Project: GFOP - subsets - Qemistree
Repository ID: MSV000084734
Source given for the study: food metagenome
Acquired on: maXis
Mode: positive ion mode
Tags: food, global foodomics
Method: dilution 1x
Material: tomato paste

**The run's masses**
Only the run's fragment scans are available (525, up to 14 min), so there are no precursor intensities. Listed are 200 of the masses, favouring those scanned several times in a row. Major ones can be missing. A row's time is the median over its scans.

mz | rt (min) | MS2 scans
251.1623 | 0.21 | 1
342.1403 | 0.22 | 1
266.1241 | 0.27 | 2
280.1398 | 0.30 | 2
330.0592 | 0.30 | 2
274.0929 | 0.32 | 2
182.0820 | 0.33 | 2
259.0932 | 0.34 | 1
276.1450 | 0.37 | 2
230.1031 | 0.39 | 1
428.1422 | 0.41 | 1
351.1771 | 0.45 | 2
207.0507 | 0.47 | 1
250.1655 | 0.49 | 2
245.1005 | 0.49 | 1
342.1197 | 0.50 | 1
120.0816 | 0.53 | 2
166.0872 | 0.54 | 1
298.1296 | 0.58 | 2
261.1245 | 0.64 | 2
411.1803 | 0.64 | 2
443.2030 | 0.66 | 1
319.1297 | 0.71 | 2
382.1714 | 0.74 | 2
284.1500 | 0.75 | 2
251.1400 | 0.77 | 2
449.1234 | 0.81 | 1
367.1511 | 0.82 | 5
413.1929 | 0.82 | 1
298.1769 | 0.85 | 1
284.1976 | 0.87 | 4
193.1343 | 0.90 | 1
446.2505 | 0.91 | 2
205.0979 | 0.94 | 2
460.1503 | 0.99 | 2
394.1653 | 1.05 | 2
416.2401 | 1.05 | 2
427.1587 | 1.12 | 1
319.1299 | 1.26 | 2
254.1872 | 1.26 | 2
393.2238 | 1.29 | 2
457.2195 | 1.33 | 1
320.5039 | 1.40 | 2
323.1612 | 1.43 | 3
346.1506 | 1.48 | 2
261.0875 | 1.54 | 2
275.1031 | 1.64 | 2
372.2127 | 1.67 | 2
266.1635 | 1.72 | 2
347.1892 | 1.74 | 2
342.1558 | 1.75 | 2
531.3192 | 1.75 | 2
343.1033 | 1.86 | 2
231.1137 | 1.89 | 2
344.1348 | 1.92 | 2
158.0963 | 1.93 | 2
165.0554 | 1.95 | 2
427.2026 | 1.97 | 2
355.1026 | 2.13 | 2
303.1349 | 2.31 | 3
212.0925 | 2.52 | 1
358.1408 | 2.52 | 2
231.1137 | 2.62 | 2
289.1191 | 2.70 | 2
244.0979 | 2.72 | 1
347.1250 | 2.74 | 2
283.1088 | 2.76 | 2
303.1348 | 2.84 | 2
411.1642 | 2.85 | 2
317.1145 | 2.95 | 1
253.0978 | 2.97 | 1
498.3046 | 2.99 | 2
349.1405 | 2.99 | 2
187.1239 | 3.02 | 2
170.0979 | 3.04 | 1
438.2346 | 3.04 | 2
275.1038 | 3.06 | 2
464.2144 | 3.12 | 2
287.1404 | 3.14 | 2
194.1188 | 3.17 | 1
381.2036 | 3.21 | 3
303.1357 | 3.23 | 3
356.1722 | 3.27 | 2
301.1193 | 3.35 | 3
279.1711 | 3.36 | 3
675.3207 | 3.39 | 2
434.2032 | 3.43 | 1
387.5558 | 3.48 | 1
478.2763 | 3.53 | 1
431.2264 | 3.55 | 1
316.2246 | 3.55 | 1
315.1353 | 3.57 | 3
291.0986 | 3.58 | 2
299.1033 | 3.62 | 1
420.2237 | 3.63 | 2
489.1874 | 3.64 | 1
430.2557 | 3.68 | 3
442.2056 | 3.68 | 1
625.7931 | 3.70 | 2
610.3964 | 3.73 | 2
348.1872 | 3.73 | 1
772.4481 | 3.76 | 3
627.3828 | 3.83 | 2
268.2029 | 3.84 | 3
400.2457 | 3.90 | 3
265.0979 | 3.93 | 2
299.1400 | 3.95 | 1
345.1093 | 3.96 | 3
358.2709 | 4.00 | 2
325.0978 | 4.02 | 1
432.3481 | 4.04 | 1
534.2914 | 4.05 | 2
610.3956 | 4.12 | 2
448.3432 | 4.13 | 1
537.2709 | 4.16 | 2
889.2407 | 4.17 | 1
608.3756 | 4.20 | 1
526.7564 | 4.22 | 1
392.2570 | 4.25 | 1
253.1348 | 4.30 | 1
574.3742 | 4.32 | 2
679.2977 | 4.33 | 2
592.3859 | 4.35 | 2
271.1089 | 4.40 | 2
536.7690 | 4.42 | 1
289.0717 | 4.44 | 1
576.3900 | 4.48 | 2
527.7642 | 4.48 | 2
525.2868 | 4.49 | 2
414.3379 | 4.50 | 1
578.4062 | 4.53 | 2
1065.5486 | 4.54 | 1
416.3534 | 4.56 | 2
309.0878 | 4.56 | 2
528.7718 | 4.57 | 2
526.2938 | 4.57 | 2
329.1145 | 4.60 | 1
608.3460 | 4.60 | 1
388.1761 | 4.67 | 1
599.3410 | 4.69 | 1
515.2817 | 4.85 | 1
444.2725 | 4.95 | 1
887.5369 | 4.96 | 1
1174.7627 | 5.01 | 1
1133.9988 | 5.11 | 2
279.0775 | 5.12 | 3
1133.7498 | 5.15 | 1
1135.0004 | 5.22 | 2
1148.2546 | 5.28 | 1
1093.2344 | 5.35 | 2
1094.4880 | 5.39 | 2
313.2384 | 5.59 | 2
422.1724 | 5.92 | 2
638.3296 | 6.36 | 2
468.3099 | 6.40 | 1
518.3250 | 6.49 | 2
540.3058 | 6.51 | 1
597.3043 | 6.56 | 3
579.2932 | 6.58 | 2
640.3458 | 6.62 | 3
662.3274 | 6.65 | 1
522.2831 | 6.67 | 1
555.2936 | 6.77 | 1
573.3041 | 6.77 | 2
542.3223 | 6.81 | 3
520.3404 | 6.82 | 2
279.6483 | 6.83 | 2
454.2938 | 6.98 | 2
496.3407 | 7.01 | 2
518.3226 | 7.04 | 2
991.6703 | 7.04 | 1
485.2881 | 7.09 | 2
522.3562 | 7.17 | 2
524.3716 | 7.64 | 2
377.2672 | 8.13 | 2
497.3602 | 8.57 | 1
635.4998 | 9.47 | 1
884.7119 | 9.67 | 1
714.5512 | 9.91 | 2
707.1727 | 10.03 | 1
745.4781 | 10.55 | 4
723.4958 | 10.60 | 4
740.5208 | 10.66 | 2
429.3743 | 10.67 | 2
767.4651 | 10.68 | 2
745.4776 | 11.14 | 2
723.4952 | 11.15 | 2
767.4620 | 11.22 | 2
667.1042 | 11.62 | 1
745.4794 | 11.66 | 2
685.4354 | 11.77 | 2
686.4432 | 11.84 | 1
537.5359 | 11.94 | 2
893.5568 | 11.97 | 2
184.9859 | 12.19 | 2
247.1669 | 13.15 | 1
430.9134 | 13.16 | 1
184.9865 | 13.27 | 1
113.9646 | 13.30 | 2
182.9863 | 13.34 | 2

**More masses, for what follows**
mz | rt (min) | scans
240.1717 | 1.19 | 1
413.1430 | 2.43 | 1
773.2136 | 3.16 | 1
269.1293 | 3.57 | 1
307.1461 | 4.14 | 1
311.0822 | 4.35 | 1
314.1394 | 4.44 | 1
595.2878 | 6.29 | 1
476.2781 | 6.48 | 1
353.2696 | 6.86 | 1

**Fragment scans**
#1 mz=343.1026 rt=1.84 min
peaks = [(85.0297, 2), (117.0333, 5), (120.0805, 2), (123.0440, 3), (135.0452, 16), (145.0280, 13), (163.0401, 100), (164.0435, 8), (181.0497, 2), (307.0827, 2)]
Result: Tentatively Caffeic acid hexoside, O=C(C=Cc1ccc(O)c(O)c1)OC1OC(CO)C(O)C(O)C1O or a related isomer (C15H18O9, [M+H]+).
Peak formulas, by exact mass: m/z 163.0401 C9H7O3+ | m/z 135.0452 C8H7O2+ | m/z 117.0333 C8H5O+

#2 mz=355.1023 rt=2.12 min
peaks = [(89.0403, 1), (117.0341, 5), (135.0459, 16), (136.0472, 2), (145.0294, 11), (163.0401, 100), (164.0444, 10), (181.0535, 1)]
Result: C16H18O9, seen as [M+H]+. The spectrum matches Chlorogenic Acid, O=C(C=Cc1ccc(O)c(O)c1)OC1CC(O)(C(=O)O)CC(O)C1O (MSI level 2). Could also be Cryptochlorogenic acid (O=C(C=Cc1ccc(O)c(O)c1)OC1C(O)CC(O)(C(=O)O)CC1O). Compound class: Organic oxygen compounds > Organooxygen compounds.
Peak formulas, by exact mass: m/z 163.0401 C9H7O3+ | m/z 145.0294 C9H5O2+ | m/z 135.0459 C8H7O2+ | m/z 117.0341 C8H5O+

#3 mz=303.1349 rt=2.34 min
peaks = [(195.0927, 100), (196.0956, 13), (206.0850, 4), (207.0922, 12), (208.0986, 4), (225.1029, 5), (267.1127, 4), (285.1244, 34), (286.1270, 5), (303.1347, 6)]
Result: [M+H]+ of C16H18N2O4; best candidate, uncertain: Aspergillspin B, OCC(O)C(O)CC(O)c1nccc2c1[nH]c1ccccc12. Class: Harmala alkaloids.
Peak formulas, by exact mass: m/z 303.1347 C16H19N2O4+ (precursor) | m/z 285.1244 C16H17N2O3+ (loss of H2O) | m/z 225.1029 C14H13N2O+ (loss of C2H6O3) | m/z 208.0986 C11H14NO3+ (loss of C5H5NO) | m/z 207.0922 C14H11N2+ | m/z 195.0927 C13H11N2+
Ranked candidates for C16H18N2O4 [M+H]+: 0.63 Aspergillspin B, OCC(O)C(O)CC(O)c1nccc2c1[nH]c1ccccc12 | 0.37 not listed

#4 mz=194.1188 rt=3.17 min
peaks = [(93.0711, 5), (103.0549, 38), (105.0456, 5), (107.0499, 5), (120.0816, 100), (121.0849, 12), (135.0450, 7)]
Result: [M+H]+ of C11H15NO2; best candidate, uncertain: Ethyl L-phenylalanate, CCOC(=O)C(N)Cc1ccccc1.
Peak formulas, by exact mass: m/z 135.0450 C8H7O2+ (loss of C3H9N) | m/z 120.0816 C8H10N+ (loss of C3H6O2) | m/z 107.0499 C7H7O+ (loss of C4H9NO) | m/z 103.0549 C8H7+ (loss of C3H9NO2) | m/z 93.0711 C7H9+
Ranked candidates for C11H15NO2 [M+H]+: 0.63 Ethyl L-phenylalanate, CCOC(=O)C(N)Cc1ccccc1 | 0.37 not listed

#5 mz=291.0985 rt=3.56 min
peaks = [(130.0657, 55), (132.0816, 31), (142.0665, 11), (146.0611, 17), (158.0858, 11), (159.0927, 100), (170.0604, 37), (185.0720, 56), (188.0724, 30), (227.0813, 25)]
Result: [M+H]+ of C14H14N2O5; best candidate, uncertain: Malonyltryptophan, O=C(O)CC(=O)NC(Cc1c[nH]c2ccccc12)C(=O)O.
Peak formulas, by exact mass: m/z 227.0813 C10H13NO5+• | m/z 188.0724 C11H10NO2+ | m/z 185.0720 C11H9N2O+ | m/z 170.0604 C11H8NO+ | m/z 159.0927 C10H11N2+ | m/z 158.0858 C10H10N2+• | m/z 146.0611 C9H8NO+ | m/z 142.0665 C10H8N+ | m/z 132.0816 C9H10N+ | m/z 130.0657 C9H8N+
Ranked candidates for C14H14N2O5 [M+H]+: 0.67 Malonyltryptophan, O=C(O)CC(=O)NC(Cc1c[nH]c2ccccc12)C(=O)O | 0.33 not listed

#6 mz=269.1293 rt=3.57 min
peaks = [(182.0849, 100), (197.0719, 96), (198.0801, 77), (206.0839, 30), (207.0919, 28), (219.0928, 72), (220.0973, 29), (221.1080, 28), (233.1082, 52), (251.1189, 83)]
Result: Tentatively 5-(9H-pyrido[3,4-b]indol-1-yl)pent-2-ene-1,5-diol, OCC=CCC(O)c1nccc2c1[nH]c1ccccc12 or a related isomer (C16H16N2O2, [M+H]+). Class: Harmala alkaloids.
Peak formulas, by exact mass: m/z 251.1189 C16H15N2O+ (loss of H2O) | m/z 233.1082 C16H13N2+ (loss of 2 H2O) | m/z 221.1080 C15H13N2+ (loss of CH4O2) | m/z 219.0928 C15H11N2+ | m/z 207.0919 C14H11N2+ (loss of C2H6O2) | m/z 198.0801 C12H10N2O+• | m/z 197.0719 C12H9N2O+ (loss of C4H8O) | m/z 182.0849 C12H10N2+•
Ranked candidates for C16H16N2O2 [M+H]+: 0.40 5-(9H-pyrido[3,4-b]indol-1-yl)pent-2-ene-1,5-diol, OCC=CCC(O)c1nccc2c1[nH]c1ccccc12 | 0.08 [(2R,5S)-5-(9H-pyrido[3,4-b]indol-1-yl)oxolan-2-yl]methanol, OCC1CCC(c2nccc3c2[nH]c2ccccc23)O1 | 0.04 C=C(CO)CC(O)c1nccc2c1[nH]c1ccccc12 (in silico) | 0.48 not listed

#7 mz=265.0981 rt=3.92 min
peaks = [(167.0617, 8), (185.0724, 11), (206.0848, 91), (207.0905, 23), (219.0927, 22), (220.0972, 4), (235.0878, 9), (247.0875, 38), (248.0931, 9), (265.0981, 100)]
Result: [M+H]+ of C16H12N2O2, probably Perlolyrine, OCc1ccc(-c2nccc3c2[nH]c2ccccc23)o1.
Peak formulas, by exact mass: m/z 265.0981 C16H13N2O2+ (precursor) | m/z 247.0875 C16H11N2O+ (loss of H2O) | m/z 235.0878 C15H11N2O+ (loss of CH2O) | m/z 219.0927 C15H11N2+ (loss of CH2O2) | m/z 206.0848 C14H10N2+• | m/z 185.0724 C11H9N2O+ (loss of C5H4O) | m/z 167.0617 C11H7N2+ from *c1nccc2c1[nH]c1ccccc12
Ranked candidates for C16H12N2O2 [M+H]+: 0.74 Perlolyrine, OCc1ccc(-c2nccc3c2[nH]c2ccccc23)o1 | 0.26 not listed

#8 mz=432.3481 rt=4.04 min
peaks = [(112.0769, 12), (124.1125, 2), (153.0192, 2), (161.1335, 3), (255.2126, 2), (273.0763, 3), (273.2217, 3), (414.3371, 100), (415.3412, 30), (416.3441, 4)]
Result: Tentatively CC1CNC2C(C)C3C(CC4C5CCC6CC(O)CCC6(C)C5CCC43C)OC2(O)C1 or a related isomer (C27H45NO3, [M+H]+). Class: Steroids and steroid derivatives.
Peak formulas, by exact mass: m/z 414.3371 C27H44NO2+ (loss of H2O) | m/z 112.0769 C6H10NO+
Ranked candidates for C27H45NO3 [M+H]+: 0.35 CC1CNC2C(C)C3C(CC4C5CCC6CC(O)CCC6(C)C5CCC43C)OC2(O)C1 | 0.06 CC1CNC2(CC1O)OC1CC3C4CCC5CC(O)CCC5(C)C4CCC3(C)C1C2C | 0.03 Peimine, CC1CCC2N(C1)CC1C3CC4C(CC(O)C5CC(O)CCC54C)C3CCC1C2(C)O | 0.56 not listed

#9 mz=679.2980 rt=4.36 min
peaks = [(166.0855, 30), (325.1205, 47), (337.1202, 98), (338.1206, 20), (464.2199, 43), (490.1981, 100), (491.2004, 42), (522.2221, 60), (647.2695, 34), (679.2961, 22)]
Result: [M+H]+ of C35H42N4O10; best candidate, uncertain: Hv-NCC-1, COC(=O)C1C(=O)c2c([nH]c(Cc3[nH]c(C=O)c(C)c3CCO)c2C)C1c1[nH]c(CC2NC(=O)C(C(O)CO)=C2C)c(C)c1CCC(=O)O. Class: Tetrapyrroles and derivatives.
Peak formulas, by exact mass: m/z 679.2961 C35H43N4O10+ (precursor) | m/z 522.2221 C25H34N2O10+• | m/z 464.2199 C26H30N3O5+ | m/z 337.1202 C19H17N2O4+ | m/z 325.1205 C18H17N2O4+
Ranked candidates for C35H42N4O10 [M+H]+: 0.68 Hv-NCC-1, COC(=O)C1C(=O)c2c([nH]c(Cc3[nH]c(C=O)c(C)c3CCO)c2C)C1c1[nH]c(CC2NC(=O)C(C(O)CO)=C2C)c(C)c1CCC(=O)O | 0.32 not listed

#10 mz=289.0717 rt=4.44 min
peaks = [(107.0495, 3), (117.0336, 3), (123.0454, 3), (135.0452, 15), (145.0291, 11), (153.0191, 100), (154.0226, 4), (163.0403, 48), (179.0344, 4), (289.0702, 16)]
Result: Neutral formula C15H12O6 ([M+H]+); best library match Eriodictyol, SMILES O=C1CC(c2ccc(O)c(O)c2)Oc2cc(O)cc(O)c21. Ambiguous: O=C1c2cc(O)cc(O)c2OCC1c1ccc(O)c(O)c1 fits too.
Peak formulas, by exact mass: m/z 289.0702 C15H13O6+ (precursor) | m/z 179.0344 C9H7O4+ | m/z 163.0403 C9H7O3+ | m/z 153.0191 C7H5O4+ | m/z 145.0291 C9H5O2+ | m/z 135.0452 C8H7O2+ | m/z 123.0454 C7H7O2+ | m/z 117.0336 C8H5O+ | m/z 107.0495 C7H7O+

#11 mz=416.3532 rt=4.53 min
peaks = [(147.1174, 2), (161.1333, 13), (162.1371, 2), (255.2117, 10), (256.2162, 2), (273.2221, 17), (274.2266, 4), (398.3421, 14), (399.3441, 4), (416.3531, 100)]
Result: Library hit: Tomatidine; C27H45NO2; [M+H]+; CC1CCC2(NC1)OC1CC3C4CCC5CC(O)CCC5(C)C4CCC3(C)C1C2C. No standard was run, so an isomer is possible. Compound class: Lipids and lipid-like molecules / Steroids and steroid derivatives.
Peak formulas, by exact mass: m/z 416.3531 C27H46NO2+ (precursor) | m/z 398.3421 C27H44NO+ (loss of H2O) | m/z 273.2221 C19H29O+ | m/z 255.2117 C19H27+ | m/z 161.1333 C12H17+ | m/z 147.1174 C11H15+

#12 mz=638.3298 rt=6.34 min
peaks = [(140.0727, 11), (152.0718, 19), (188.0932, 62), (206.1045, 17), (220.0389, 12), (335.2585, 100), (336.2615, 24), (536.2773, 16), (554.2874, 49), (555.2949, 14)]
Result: Tentatively Hexosyl LPE 18:3, CCC=CCC=CCC=CCCCCCCCC(=O)OC(CO)COP(=O)(O)OCCNC1OC(CO)C(O)C(O)C1O or a related isomer (C29H52NO12P, [M+H]+).
Peak formulas, by exact mass: m/z 555.2949 C25H48O11P+ (loss of C4H5NO) | m/z 536.2773 C25H45O10P+• | m/z 335.2585 C21H35O3+ | m/z 220.0389 C7H11NO5P+ | m/z 206.1045 C8H16NO5+ | m/z 188.0932 C8H14NO4+ | m/z 152.0718 C8H10NO2+
Ranked candidates for C29H52NO12P [M+H]+: 0.19 Hexosyl LPE 18:3, CCC=CCC=CCC=CCCCCCCCC(=O)OC(CO)COP(=O)(O)OCCNC1OC(CO)C(O)C(O)C1O | 0.07 CCC=CCC=CCC=CCCCCCCCC(=O)OCC(O)COP(=O)(O)OCCNCC1(O)OCC(O)C(O)C1O (in silico) | 0.04 CCC=CCC=CCC=CCCCCCCCC(=O)OC(CO)COP(=O)(O)OCCNCC1(O)OCC(O)C(O)C1O (in silico) | 0.70 not listed

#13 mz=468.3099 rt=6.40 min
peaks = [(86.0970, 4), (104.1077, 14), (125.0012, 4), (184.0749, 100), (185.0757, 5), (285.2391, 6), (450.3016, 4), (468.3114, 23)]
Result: Fragments are those of a lysophosphatidylcholine. Mass fits LPC 14:0, C22H46NO7P, as [M+H]+. Branching and the place of the chain on the backbone are not determined.
Peak formulas, by exact mass: m/z 468.3114 C22H47NO7P+ (precursor) | m/z 450.3016 C22H45NO6P+ (loss of H2O) | m/z 184.0749 C5H15NO4P+ | m/z 125.0012 C2H6O4P+ | m/z 104.1077 C5H14NO+ | m/z 86.0970 C5H12N+

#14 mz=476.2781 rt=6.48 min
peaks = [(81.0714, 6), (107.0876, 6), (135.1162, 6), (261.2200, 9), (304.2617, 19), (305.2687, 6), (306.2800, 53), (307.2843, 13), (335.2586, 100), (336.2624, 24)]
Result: Lipid: LPE 18:3 (C23H42NO7P, [M+H]+). Double-bond position and branching are not determined.
Peak formulas, by exact mass: m/z 335.2586 C21H35O3+ | m/z 306.2800 C20H36NO+

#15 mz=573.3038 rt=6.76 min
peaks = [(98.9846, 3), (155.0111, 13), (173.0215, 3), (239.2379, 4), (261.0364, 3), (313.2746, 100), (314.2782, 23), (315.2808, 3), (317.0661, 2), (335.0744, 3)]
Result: Probably LPI 16:0, C25H49O12P, as [M+H]+.
Peak formulas, by exact mass: m/z 313.2746 C19H37O3+ | m/z 155.0111 C3H8O5P+

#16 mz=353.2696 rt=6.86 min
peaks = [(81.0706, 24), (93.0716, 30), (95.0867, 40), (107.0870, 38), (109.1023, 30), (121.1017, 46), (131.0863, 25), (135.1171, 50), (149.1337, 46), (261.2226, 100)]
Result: [M+H]+ of MG 18:3, C21H36O4.
Peak formulas, by exact mass: m/z 261.2226 C18H29O+ (loss of C3H8O3) | m/z 149.1337 C11H17+ | m/z 135.1171 C10H15+ | m/z 131.0863 C10H11+ | m/z 121.1017 C9H13+ | m/z 109.1023 C8H13+ | m/z 107.0870 C8H11+ | m/z 95.0867 C7H11+ | m/z 81.0706 C6H9+

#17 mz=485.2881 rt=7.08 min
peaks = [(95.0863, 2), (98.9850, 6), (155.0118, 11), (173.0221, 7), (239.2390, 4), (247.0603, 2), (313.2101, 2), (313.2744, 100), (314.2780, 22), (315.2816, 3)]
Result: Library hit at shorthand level: LPG 16:0 | C22H45O9P | [M+H]+.
Peak formulas, by exact mass: m/z 313.2744 C19H37O3+ | m/z 239.2390 C16H31O+ | m/z 173.0221 C3H10O6P+ | m/z 155.0118 C3H8O5P+

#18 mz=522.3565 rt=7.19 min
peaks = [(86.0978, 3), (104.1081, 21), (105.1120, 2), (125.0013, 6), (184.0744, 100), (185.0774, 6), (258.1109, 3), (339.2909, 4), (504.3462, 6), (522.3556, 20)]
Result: lysophosphatidylcholine; LPC 18:1; C26H52NO7P; [M+H]+.
Peak formulas, by exact mass: m/z 522.3556 C26H53NO7P+ (precursor) | m/z 504.3462 C26H51NO6P+ (loss of H2O) | m/z 339.2909 C21H39O3+ | m/z 184.0744 C5H15NO4P+ | m/z 125.0013 C2H6O4P+ | m/z 104.1081 C5H14NO+

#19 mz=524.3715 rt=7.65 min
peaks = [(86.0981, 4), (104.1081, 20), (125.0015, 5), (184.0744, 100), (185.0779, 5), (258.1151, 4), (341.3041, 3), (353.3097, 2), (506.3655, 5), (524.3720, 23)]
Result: Level 3: LPC 18:0 | C26H54NO7P | [M+H]+. The spectrum gives chain length, not branching or attachment site.
Peak formulas, by exact mass: m/z 524.3720 C26H55NO7P+ (precursor) | m/z 506.3655 C26H53NO6P+ (loss of H2O) | m/z 184.0744 C5H15NO4P+ | m/z 125.0015 C2H6O4P+ | m/z 104.1081 C5H14NO+

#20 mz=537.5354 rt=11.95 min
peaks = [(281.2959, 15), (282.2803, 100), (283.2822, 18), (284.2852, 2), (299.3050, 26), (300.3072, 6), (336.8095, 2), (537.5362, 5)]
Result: Tentatively N-[2-(hexadecanoylamino)ethyl]hexadecanamide, CCCCCCCCCCCCCCCC(=O)NCCNC(=O)CCCCCCCCCCCCCCC or a related isomer (C34H68N2O2, [M+H]+). Class: Fatty Acyls.
Peak formulas, by exact mass: m/z 537.5362 C34H69N2O2+ (precursor) | m/z 282.2803 C18H36NO+ | m/z 281.2959 C18H37N2+

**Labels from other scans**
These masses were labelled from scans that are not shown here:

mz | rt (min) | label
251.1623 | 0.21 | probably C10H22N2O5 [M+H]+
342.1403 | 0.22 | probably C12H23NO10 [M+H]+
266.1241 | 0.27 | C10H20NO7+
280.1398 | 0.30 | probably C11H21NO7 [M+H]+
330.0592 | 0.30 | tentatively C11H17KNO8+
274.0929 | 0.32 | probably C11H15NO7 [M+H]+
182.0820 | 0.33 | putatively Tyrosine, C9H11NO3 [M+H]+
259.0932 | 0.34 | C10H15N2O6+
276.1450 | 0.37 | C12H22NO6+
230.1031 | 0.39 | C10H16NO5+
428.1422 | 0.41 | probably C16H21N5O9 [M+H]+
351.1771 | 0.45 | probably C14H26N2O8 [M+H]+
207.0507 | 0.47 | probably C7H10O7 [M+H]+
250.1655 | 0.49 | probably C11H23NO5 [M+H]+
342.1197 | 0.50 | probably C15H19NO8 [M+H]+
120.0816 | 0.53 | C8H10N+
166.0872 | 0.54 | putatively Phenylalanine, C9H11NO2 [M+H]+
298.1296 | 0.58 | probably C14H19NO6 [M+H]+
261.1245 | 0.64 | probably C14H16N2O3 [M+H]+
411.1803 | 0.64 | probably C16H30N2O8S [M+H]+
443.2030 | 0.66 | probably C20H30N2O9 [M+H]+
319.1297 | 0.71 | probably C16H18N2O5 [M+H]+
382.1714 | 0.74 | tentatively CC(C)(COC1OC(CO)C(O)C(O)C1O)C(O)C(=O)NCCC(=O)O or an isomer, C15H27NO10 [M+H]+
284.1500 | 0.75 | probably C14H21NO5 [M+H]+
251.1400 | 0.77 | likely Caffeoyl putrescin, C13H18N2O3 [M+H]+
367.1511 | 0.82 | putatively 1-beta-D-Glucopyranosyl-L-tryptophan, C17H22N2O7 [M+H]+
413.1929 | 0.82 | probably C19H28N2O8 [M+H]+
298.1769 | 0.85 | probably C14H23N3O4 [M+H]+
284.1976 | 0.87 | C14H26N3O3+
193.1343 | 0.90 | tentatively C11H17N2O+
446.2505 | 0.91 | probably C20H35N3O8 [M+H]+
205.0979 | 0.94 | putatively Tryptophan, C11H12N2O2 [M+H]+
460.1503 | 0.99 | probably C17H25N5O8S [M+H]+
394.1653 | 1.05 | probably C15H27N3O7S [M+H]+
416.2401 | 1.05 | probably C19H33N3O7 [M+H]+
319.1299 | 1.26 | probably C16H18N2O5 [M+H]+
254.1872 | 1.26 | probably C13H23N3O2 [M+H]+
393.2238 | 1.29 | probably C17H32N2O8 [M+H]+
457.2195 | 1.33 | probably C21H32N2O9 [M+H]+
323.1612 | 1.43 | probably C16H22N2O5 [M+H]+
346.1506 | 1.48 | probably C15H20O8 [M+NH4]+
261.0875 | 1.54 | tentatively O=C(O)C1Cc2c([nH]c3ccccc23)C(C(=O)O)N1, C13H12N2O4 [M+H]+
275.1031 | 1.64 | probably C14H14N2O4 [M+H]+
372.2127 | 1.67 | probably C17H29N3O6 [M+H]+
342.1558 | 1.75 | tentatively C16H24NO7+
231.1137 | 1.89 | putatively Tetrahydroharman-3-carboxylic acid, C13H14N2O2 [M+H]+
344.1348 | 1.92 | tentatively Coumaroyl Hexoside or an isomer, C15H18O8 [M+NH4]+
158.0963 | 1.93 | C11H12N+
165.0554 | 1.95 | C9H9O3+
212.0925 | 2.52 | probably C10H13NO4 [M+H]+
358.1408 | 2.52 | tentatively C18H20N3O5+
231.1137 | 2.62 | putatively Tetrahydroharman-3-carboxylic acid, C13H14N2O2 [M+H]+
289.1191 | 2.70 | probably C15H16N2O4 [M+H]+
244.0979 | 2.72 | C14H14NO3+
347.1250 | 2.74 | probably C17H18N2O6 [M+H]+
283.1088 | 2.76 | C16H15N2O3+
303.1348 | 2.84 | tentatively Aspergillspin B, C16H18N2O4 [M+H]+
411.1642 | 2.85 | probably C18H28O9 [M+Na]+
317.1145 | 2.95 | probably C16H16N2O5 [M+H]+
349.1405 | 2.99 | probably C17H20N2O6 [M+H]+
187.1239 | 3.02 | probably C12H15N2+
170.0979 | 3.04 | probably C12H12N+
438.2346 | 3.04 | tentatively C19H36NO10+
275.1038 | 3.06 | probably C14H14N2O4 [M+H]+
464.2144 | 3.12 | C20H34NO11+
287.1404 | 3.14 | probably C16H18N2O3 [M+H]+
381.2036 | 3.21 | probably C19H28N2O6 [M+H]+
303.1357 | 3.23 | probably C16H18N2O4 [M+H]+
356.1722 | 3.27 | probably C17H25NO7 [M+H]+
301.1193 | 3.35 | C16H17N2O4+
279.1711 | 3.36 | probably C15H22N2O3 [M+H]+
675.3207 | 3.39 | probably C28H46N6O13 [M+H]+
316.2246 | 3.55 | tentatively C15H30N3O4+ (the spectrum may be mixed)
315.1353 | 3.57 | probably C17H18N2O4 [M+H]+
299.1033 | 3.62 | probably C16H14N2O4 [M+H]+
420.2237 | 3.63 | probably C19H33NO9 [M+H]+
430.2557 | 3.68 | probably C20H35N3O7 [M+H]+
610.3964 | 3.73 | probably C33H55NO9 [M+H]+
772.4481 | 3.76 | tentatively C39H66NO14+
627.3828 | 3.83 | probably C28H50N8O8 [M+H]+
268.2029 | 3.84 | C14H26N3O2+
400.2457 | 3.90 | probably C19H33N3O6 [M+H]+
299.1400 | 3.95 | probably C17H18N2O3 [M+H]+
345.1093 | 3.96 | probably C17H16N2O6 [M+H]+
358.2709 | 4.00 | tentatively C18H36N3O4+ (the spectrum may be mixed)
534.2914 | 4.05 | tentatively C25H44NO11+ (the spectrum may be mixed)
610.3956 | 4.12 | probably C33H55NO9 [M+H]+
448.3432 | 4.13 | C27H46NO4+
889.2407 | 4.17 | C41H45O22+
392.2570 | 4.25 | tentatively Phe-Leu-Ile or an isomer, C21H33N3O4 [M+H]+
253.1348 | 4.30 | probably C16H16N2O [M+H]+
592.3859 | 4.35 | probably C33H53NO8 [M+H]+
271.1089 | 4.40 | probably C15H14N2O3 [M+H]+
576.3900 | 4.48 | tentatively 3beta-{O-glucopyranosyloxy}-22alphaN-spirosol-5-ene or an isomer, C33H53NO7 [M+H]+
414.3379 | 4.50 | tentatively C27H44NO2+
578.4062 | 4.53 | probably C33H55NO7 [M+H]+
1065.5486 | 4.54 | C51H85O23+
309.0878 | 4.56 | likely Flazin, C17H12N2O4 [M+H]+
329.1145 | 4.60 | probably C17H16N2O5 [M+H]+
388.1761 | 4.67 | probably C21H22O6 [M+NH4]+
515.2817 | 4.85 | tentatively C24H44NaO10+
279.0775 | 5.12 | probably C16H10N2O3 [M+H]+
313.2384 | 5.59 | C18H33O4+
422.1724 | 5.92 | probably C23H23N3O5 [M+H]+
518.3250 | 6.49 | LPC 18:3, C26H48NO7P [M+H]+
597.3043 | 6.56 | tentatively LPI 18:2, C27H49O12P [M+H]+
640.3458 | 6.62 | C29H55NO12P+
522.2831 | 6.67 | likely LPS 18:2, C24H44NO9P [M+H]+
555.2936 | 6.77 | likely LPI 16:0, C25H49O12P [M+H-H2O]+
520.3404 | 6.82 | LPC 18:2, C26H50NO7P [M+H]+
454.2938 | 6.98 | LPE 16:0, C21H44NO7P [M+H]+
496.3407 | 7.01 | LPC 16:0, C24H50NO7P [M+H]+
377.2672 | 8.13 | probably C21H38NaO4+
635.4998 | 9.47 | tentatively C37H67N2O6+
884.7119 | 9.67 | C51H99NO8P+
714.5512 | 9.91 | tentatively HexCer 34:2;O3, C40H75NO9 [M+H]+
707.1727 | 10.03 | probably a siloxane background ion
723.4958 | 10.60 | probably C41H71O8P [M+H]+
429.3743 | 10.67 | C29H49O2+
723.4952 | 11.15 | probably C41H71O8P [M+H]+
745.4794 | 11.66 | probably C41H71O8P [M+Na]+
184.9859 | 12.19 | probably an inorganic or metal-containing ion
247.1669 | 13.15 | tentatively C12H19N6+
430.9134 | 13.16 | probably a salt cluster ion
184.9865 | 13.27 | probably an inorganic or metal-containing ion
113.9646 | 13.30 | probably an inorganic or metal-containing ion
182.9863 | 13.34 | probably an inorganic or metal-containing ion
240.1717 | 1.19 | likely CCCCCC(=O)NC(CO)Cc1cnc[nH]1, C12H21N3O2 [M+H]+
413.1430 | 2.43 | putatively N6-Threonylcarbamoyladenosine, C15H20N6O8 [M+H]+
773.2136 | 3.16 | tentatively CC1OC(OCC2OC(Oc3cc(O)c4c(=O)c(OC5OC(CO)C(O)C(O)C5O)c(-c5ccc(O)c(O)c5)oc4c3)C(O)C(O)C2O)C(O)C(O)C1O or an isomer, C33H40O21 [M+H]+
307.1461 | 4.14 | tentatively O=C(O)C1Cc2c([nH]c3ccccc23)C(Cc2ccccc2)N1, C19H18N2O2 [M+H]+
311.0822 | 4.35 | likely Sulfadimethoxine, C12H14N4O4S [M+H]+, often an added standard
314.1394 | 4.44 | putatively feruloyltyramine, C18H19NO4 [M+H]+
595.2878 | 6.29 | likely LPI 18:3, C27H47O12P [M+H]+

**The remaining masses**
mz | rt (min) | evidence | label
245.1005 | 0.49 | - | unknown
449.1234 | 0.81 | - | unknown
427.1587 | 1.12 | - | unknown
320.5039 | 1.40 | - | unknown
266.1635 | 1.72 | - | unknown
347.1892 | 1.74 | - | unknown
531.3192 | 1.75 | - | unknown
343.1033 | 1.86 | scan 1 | tentatively Caffeic acid hexoside or an isomer, C15H18O9 [M+H]+
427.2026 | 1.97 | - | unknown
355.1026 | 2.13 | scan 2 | putatively Chlorogenic Acid or an isomer, C16H18O9 [M+H]+
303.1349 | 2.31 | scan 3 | tentatively Aspergillspin B, C16H18N2O4 [M+H]+
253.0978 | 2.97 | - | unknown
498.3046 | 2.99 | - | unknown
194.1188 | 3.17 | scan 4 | tentatively Ethyl L-phenylalanate, C11H15NO2 [M+H]+
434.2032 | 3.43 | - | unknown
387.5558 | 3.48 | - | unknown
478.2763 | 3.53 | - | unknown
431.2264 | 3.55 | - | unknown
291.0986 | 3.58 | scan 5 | tentatively Malonyltryptophan, C14H14N2O5 [M+H]+
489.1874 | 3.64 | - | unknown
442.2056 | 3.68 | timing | probably [M+Na]+ of the molecule that gives 420.2237 (C19H33NO9)
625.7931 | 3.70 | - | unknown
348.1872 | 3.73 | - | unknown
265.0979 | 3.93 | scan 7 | likely Perlolyrine, C16H12N2O2 [M+H]+
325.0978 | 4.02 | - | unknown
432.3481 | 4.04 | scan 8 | tentatively CC1CNC2C(C)C3C(CC4C5CCC6CC(O)CCC6(C)C5CCC43C)OC2(O)C1 or an isomer, C27H45NO3 [M+H]+
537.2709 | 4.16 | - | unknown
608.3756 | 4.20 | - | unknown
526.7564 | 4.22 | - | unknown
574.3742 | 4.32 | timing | probably [M+H-H2O]+ of the molecule that gives 592.3859 (C33H53NO8)
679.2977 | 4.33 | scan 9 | tentatively Hv-NCC-1, C35H42N4O10 [M+H]+
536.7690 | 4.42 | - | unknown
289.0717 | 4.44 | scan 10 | putatively Eriodictyol or an isomer, C15H12O6 [M+H]+
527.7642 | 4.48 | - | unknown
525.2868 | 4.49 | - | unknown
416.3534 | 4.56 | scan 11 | putatively Tomatidine, C27H45NO2 [M+H]+
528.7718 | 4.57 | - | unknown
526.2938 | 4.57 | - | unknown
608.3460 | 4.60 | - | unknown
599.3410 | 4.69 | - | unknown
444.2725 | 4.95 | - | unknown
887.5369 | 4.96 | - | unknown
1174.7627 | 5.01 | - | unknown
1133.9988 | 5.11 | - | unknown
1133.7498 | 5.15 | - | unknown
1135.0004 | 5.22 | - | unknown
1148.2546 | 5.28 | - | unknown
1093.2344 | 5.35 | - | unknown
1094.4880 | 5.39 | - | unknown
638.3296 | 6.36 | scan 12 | tentatively Hexosyl LPE 18:3 or an isomer, C29H52NO12P [M+H]+
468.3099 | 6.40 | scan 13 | LPC 14:0, C22H46NO7P [M+H]+
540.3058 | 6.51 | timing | probably [M+Na]+ of the molecule that gives 518.3250 (LPC 18:3)
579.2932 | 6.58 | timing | probably [M+H-H2O]+ of the molecule that gives 597.3043 (tentatively LPI 18:2)
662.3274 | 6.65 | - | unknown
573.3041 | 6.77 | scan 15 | likely LPI 16:0, C25H49O12P [M+H]+
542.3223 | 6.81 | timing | probably [M+Na]+ of the molecule that gives 520.3404 (LPC 18:2)
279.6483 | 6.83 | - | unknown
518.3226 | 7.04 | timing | probably [M+Na]+ of the molecule that gives 496.3407 (LPC 16:0)
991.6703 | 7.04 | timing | probably [2M+H]+ of the molecule that gives 496.3407 (LPC 16:0)
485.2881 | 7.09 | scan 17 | putatively LPG 16:0, C22H45O9P [M+H]+
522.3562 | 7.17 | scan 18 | LPC 18:1, C26H52NO7P [M+H]+
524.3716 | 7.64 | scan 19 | LPC 18:0, C26H54NO7P [M+H]+
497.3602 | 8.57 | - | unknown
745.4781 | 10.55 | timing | probably [M+Na]+ of the molecule that gives 723.4958 (C41H71O8P)
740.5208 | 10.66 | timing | probably [M+NH4]+ of the molecule that gives 723.4958 (C41H71O8P)
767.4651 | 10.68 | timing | probably [M+2Na-H]+ of the molecule that gives 723.4958 (C41H71O8P)
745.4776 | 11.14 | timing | probably [M+Na]+ of the molecule that gives 723.4952 (C41H71O8P)
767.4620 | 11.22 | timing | probably [M+2Na-H]+ of the molecule that gives 723.4952 (C41H71O8P)
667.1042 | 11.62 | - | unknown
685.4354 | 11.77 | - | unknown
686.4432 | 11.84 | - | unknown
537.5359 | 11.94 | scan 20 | tentatively N-[2-(hexadecanoylamino)ethyl]hexadecanamide or an isomer, C34H68N2O2 [M+H]+, usually a lab contaminant
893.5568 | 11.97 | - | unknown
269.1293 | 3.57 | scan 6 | tentatively 5-(9H-pyrido[3,4-b]indol-1-yl)pent-2-ene-1,5-diol or an isomer, C16H16N2O2 [M+H]+
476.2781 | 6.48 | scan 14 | LPE 18:3, C23H42NO7P [M+H]+
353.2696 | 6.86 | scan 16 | MG 18:3, C21H36O4 [M+H]+

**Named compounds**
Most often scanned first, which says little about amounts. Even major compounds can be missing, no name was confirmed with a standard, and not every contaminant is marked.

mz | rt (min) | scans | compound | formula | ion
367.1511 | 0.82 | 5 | putatively 1-beta-D-Glucopyranosyl-L-tryptophan | C17H22N2O7 | [M+H]+
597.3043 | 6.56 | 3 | tentatively LPI 18:2 | C27H49O12P | [M+H]+
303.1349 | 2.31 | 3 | tentatively Aspergillspin B | C16H18N2O4 | [M+H]+
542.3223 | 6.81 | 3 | LPC 18:2 | C26H50NO7P | probably [M+Na]+
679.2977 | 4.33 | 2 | tentatively Hv-NCC-1 | C35H42N4O10 | [M+H]+
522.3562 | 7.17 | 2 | LPC 18:1 | C26H52NO7P | [M+H]+
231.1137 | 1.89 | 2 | putatively Tetrahydroharman-3-carboxylic acid | C13H14N2O2 | [M+H]+
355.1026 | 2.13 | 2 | putatively Chlorogenic Acid or an isomer | C16H18O9 | [M+H]+
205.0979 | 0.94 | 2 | putatively Tryptophan | C11H12N2O2 | [M+H]+
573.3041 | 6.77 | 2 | likely LPI 16:0 | C25H49O12P | [M+H]+
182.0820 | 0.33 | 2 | putatively Tyrosine | C9H11NO3 | [M+H]+
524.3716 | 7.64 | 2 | LPC 18:0 | C26H54NO7P | [M+H]+
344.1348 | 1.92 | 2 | tentatively Coumaroyl Hexoside or an isomer | C15H18O8 | [M+NH4]+
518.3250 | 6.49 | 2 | LPC 18:3 | C26H48NO7P | [M+H]+
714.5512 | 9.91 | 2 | tentatively HexCer 34:2;O3 | C40H75NO9 | [M+H]+
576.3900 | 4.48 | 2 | tentatively 3beta-{O-glucopyranosyloxy}-22alphaN-spirosol-5-ene or an isomer | C33H53NO7 | [M+H]+
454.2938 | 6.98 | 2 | LPE 16:0 | C21H44NO7P | [M+H]+
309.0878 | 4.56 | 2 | likely Flazin | C17H12N2O4 | [M+H]+
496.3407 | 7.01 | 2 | LPC 16:0 | C24H50NO7P | [M+H]+
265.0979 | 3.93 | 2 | likely Perlolyrine | C16H12N2O2 | [M+H]+
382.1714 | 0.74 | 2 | tentatively CC(C)(COC1OC(CO)C(O)C(O)C1O)C(O)C(=O)NCCC(=O)O or an isomer | C15H27NO10 | [M+H]+
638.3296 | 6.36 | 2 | tentatively Hexosyl LPE 18:3 or an isomer | C29H52NO12P | [M+H]+
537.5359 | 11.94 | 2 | tentatively N-[2-(hexadecanoylamino)ethyl]hexadecanamide or an isomer, usually a lab contaminant | C34H68N2O2 | [M+H]+
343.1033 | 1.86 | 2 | tentatively Caffeic acid hexoside or an isomer | C15H18O9 | [M+H]+
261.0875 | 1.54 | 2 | tentatively O=C(O)C1Cc2c([nH]c3ccccc23)C(C(=O)O)N1 | C13H12N2O4 | [M+H]+
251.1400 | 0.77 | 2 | likely Caffeoyl putrescin | C13H18N2O3 | [M+H]+
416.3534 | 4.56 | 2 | putatively Tomatidine | C27H45NO2 | [M+H]+
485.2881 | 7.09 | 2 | putatively LPG 16:0 | C22H45O9P | [M+H]+
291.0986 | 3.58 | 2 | tentatively Malonyltryptophan | C14H14N2O5 | [M+H]+
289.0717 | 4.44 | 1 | putatively Eriodictyol or an isomer | C15H12O6 | [M+H]+
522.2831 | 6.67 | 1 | likely LPS 18:2 | C24H44NO9P | [M+H]+
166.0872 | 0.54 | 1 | putatively Phenylalanine | C9H11NO2 | [M+H]+
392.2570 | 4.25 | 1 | tentatively Phe-Leu-Ile or an isomer | C21H33N3O4 | [M+H]+
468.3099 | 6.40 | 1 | LPC 14:0 | C22H46NO7P | [M+H]+
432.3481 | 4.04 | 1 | tentatively CC1CNC2C(C)C3C(CC4C5CCC6CC(O)CCC6(C)C5CCC43C)OC2(O)C1 or an isomer | C27H45NO3 | [M+H]+
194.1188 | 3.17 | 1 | tentatively Ethyl L-phenylalanate | C11H15NO2 | [M+H]+
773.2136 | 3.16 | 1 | tentatively CC1OC(OCC2OC(Oc3cc(O)c4c(=O)c(OC5OC(CO)C(O)C(O)C5O)c(-c5ccc(O)c(O)c5)oc4c3)C(O)C(O)C2O)C(O)C(O)C1O or an isomer | C33H40O21 | [M+H]+
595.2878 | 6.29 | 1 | likely LPI 18:3 | C27H47O12P | [M+H]+
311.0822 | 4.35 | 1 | likely Sulfadimethoxine, often an added standard | C12H14N4O4S | [M+H]+
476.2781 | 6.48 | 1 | LPE 18:3 | C23H42NO7P | [M+H]+
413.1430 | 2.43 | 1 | putatively N6-Threonylcarbamoyladenosine | C15H20N6O8 | [M+H]+
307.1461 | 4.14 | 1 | tentatively O=C(O)C1Cc2c([nH]c3ccccc23)C(Cc2ccccc2)N1 | C19H18N2O2 | [M+H]+
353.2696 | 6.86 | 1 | MG 18:3 | C21H36O4 | [M+H]+
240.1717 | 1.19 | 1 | likely CCCCCC(=O)NC(CO)Cc1cnc[nH]1 | C12H21N3O2 | [M+H]+
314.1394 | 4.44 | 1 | putatively feruloyltyramine | C18H19NO4 | [M+H]+
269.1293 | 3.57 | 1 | tentatively 5-(9H-pyrido[3,4-b]indol-1-yl)pent-2-ene-1,5-diol or an isomer | C16H16N2O2 | [M+H]+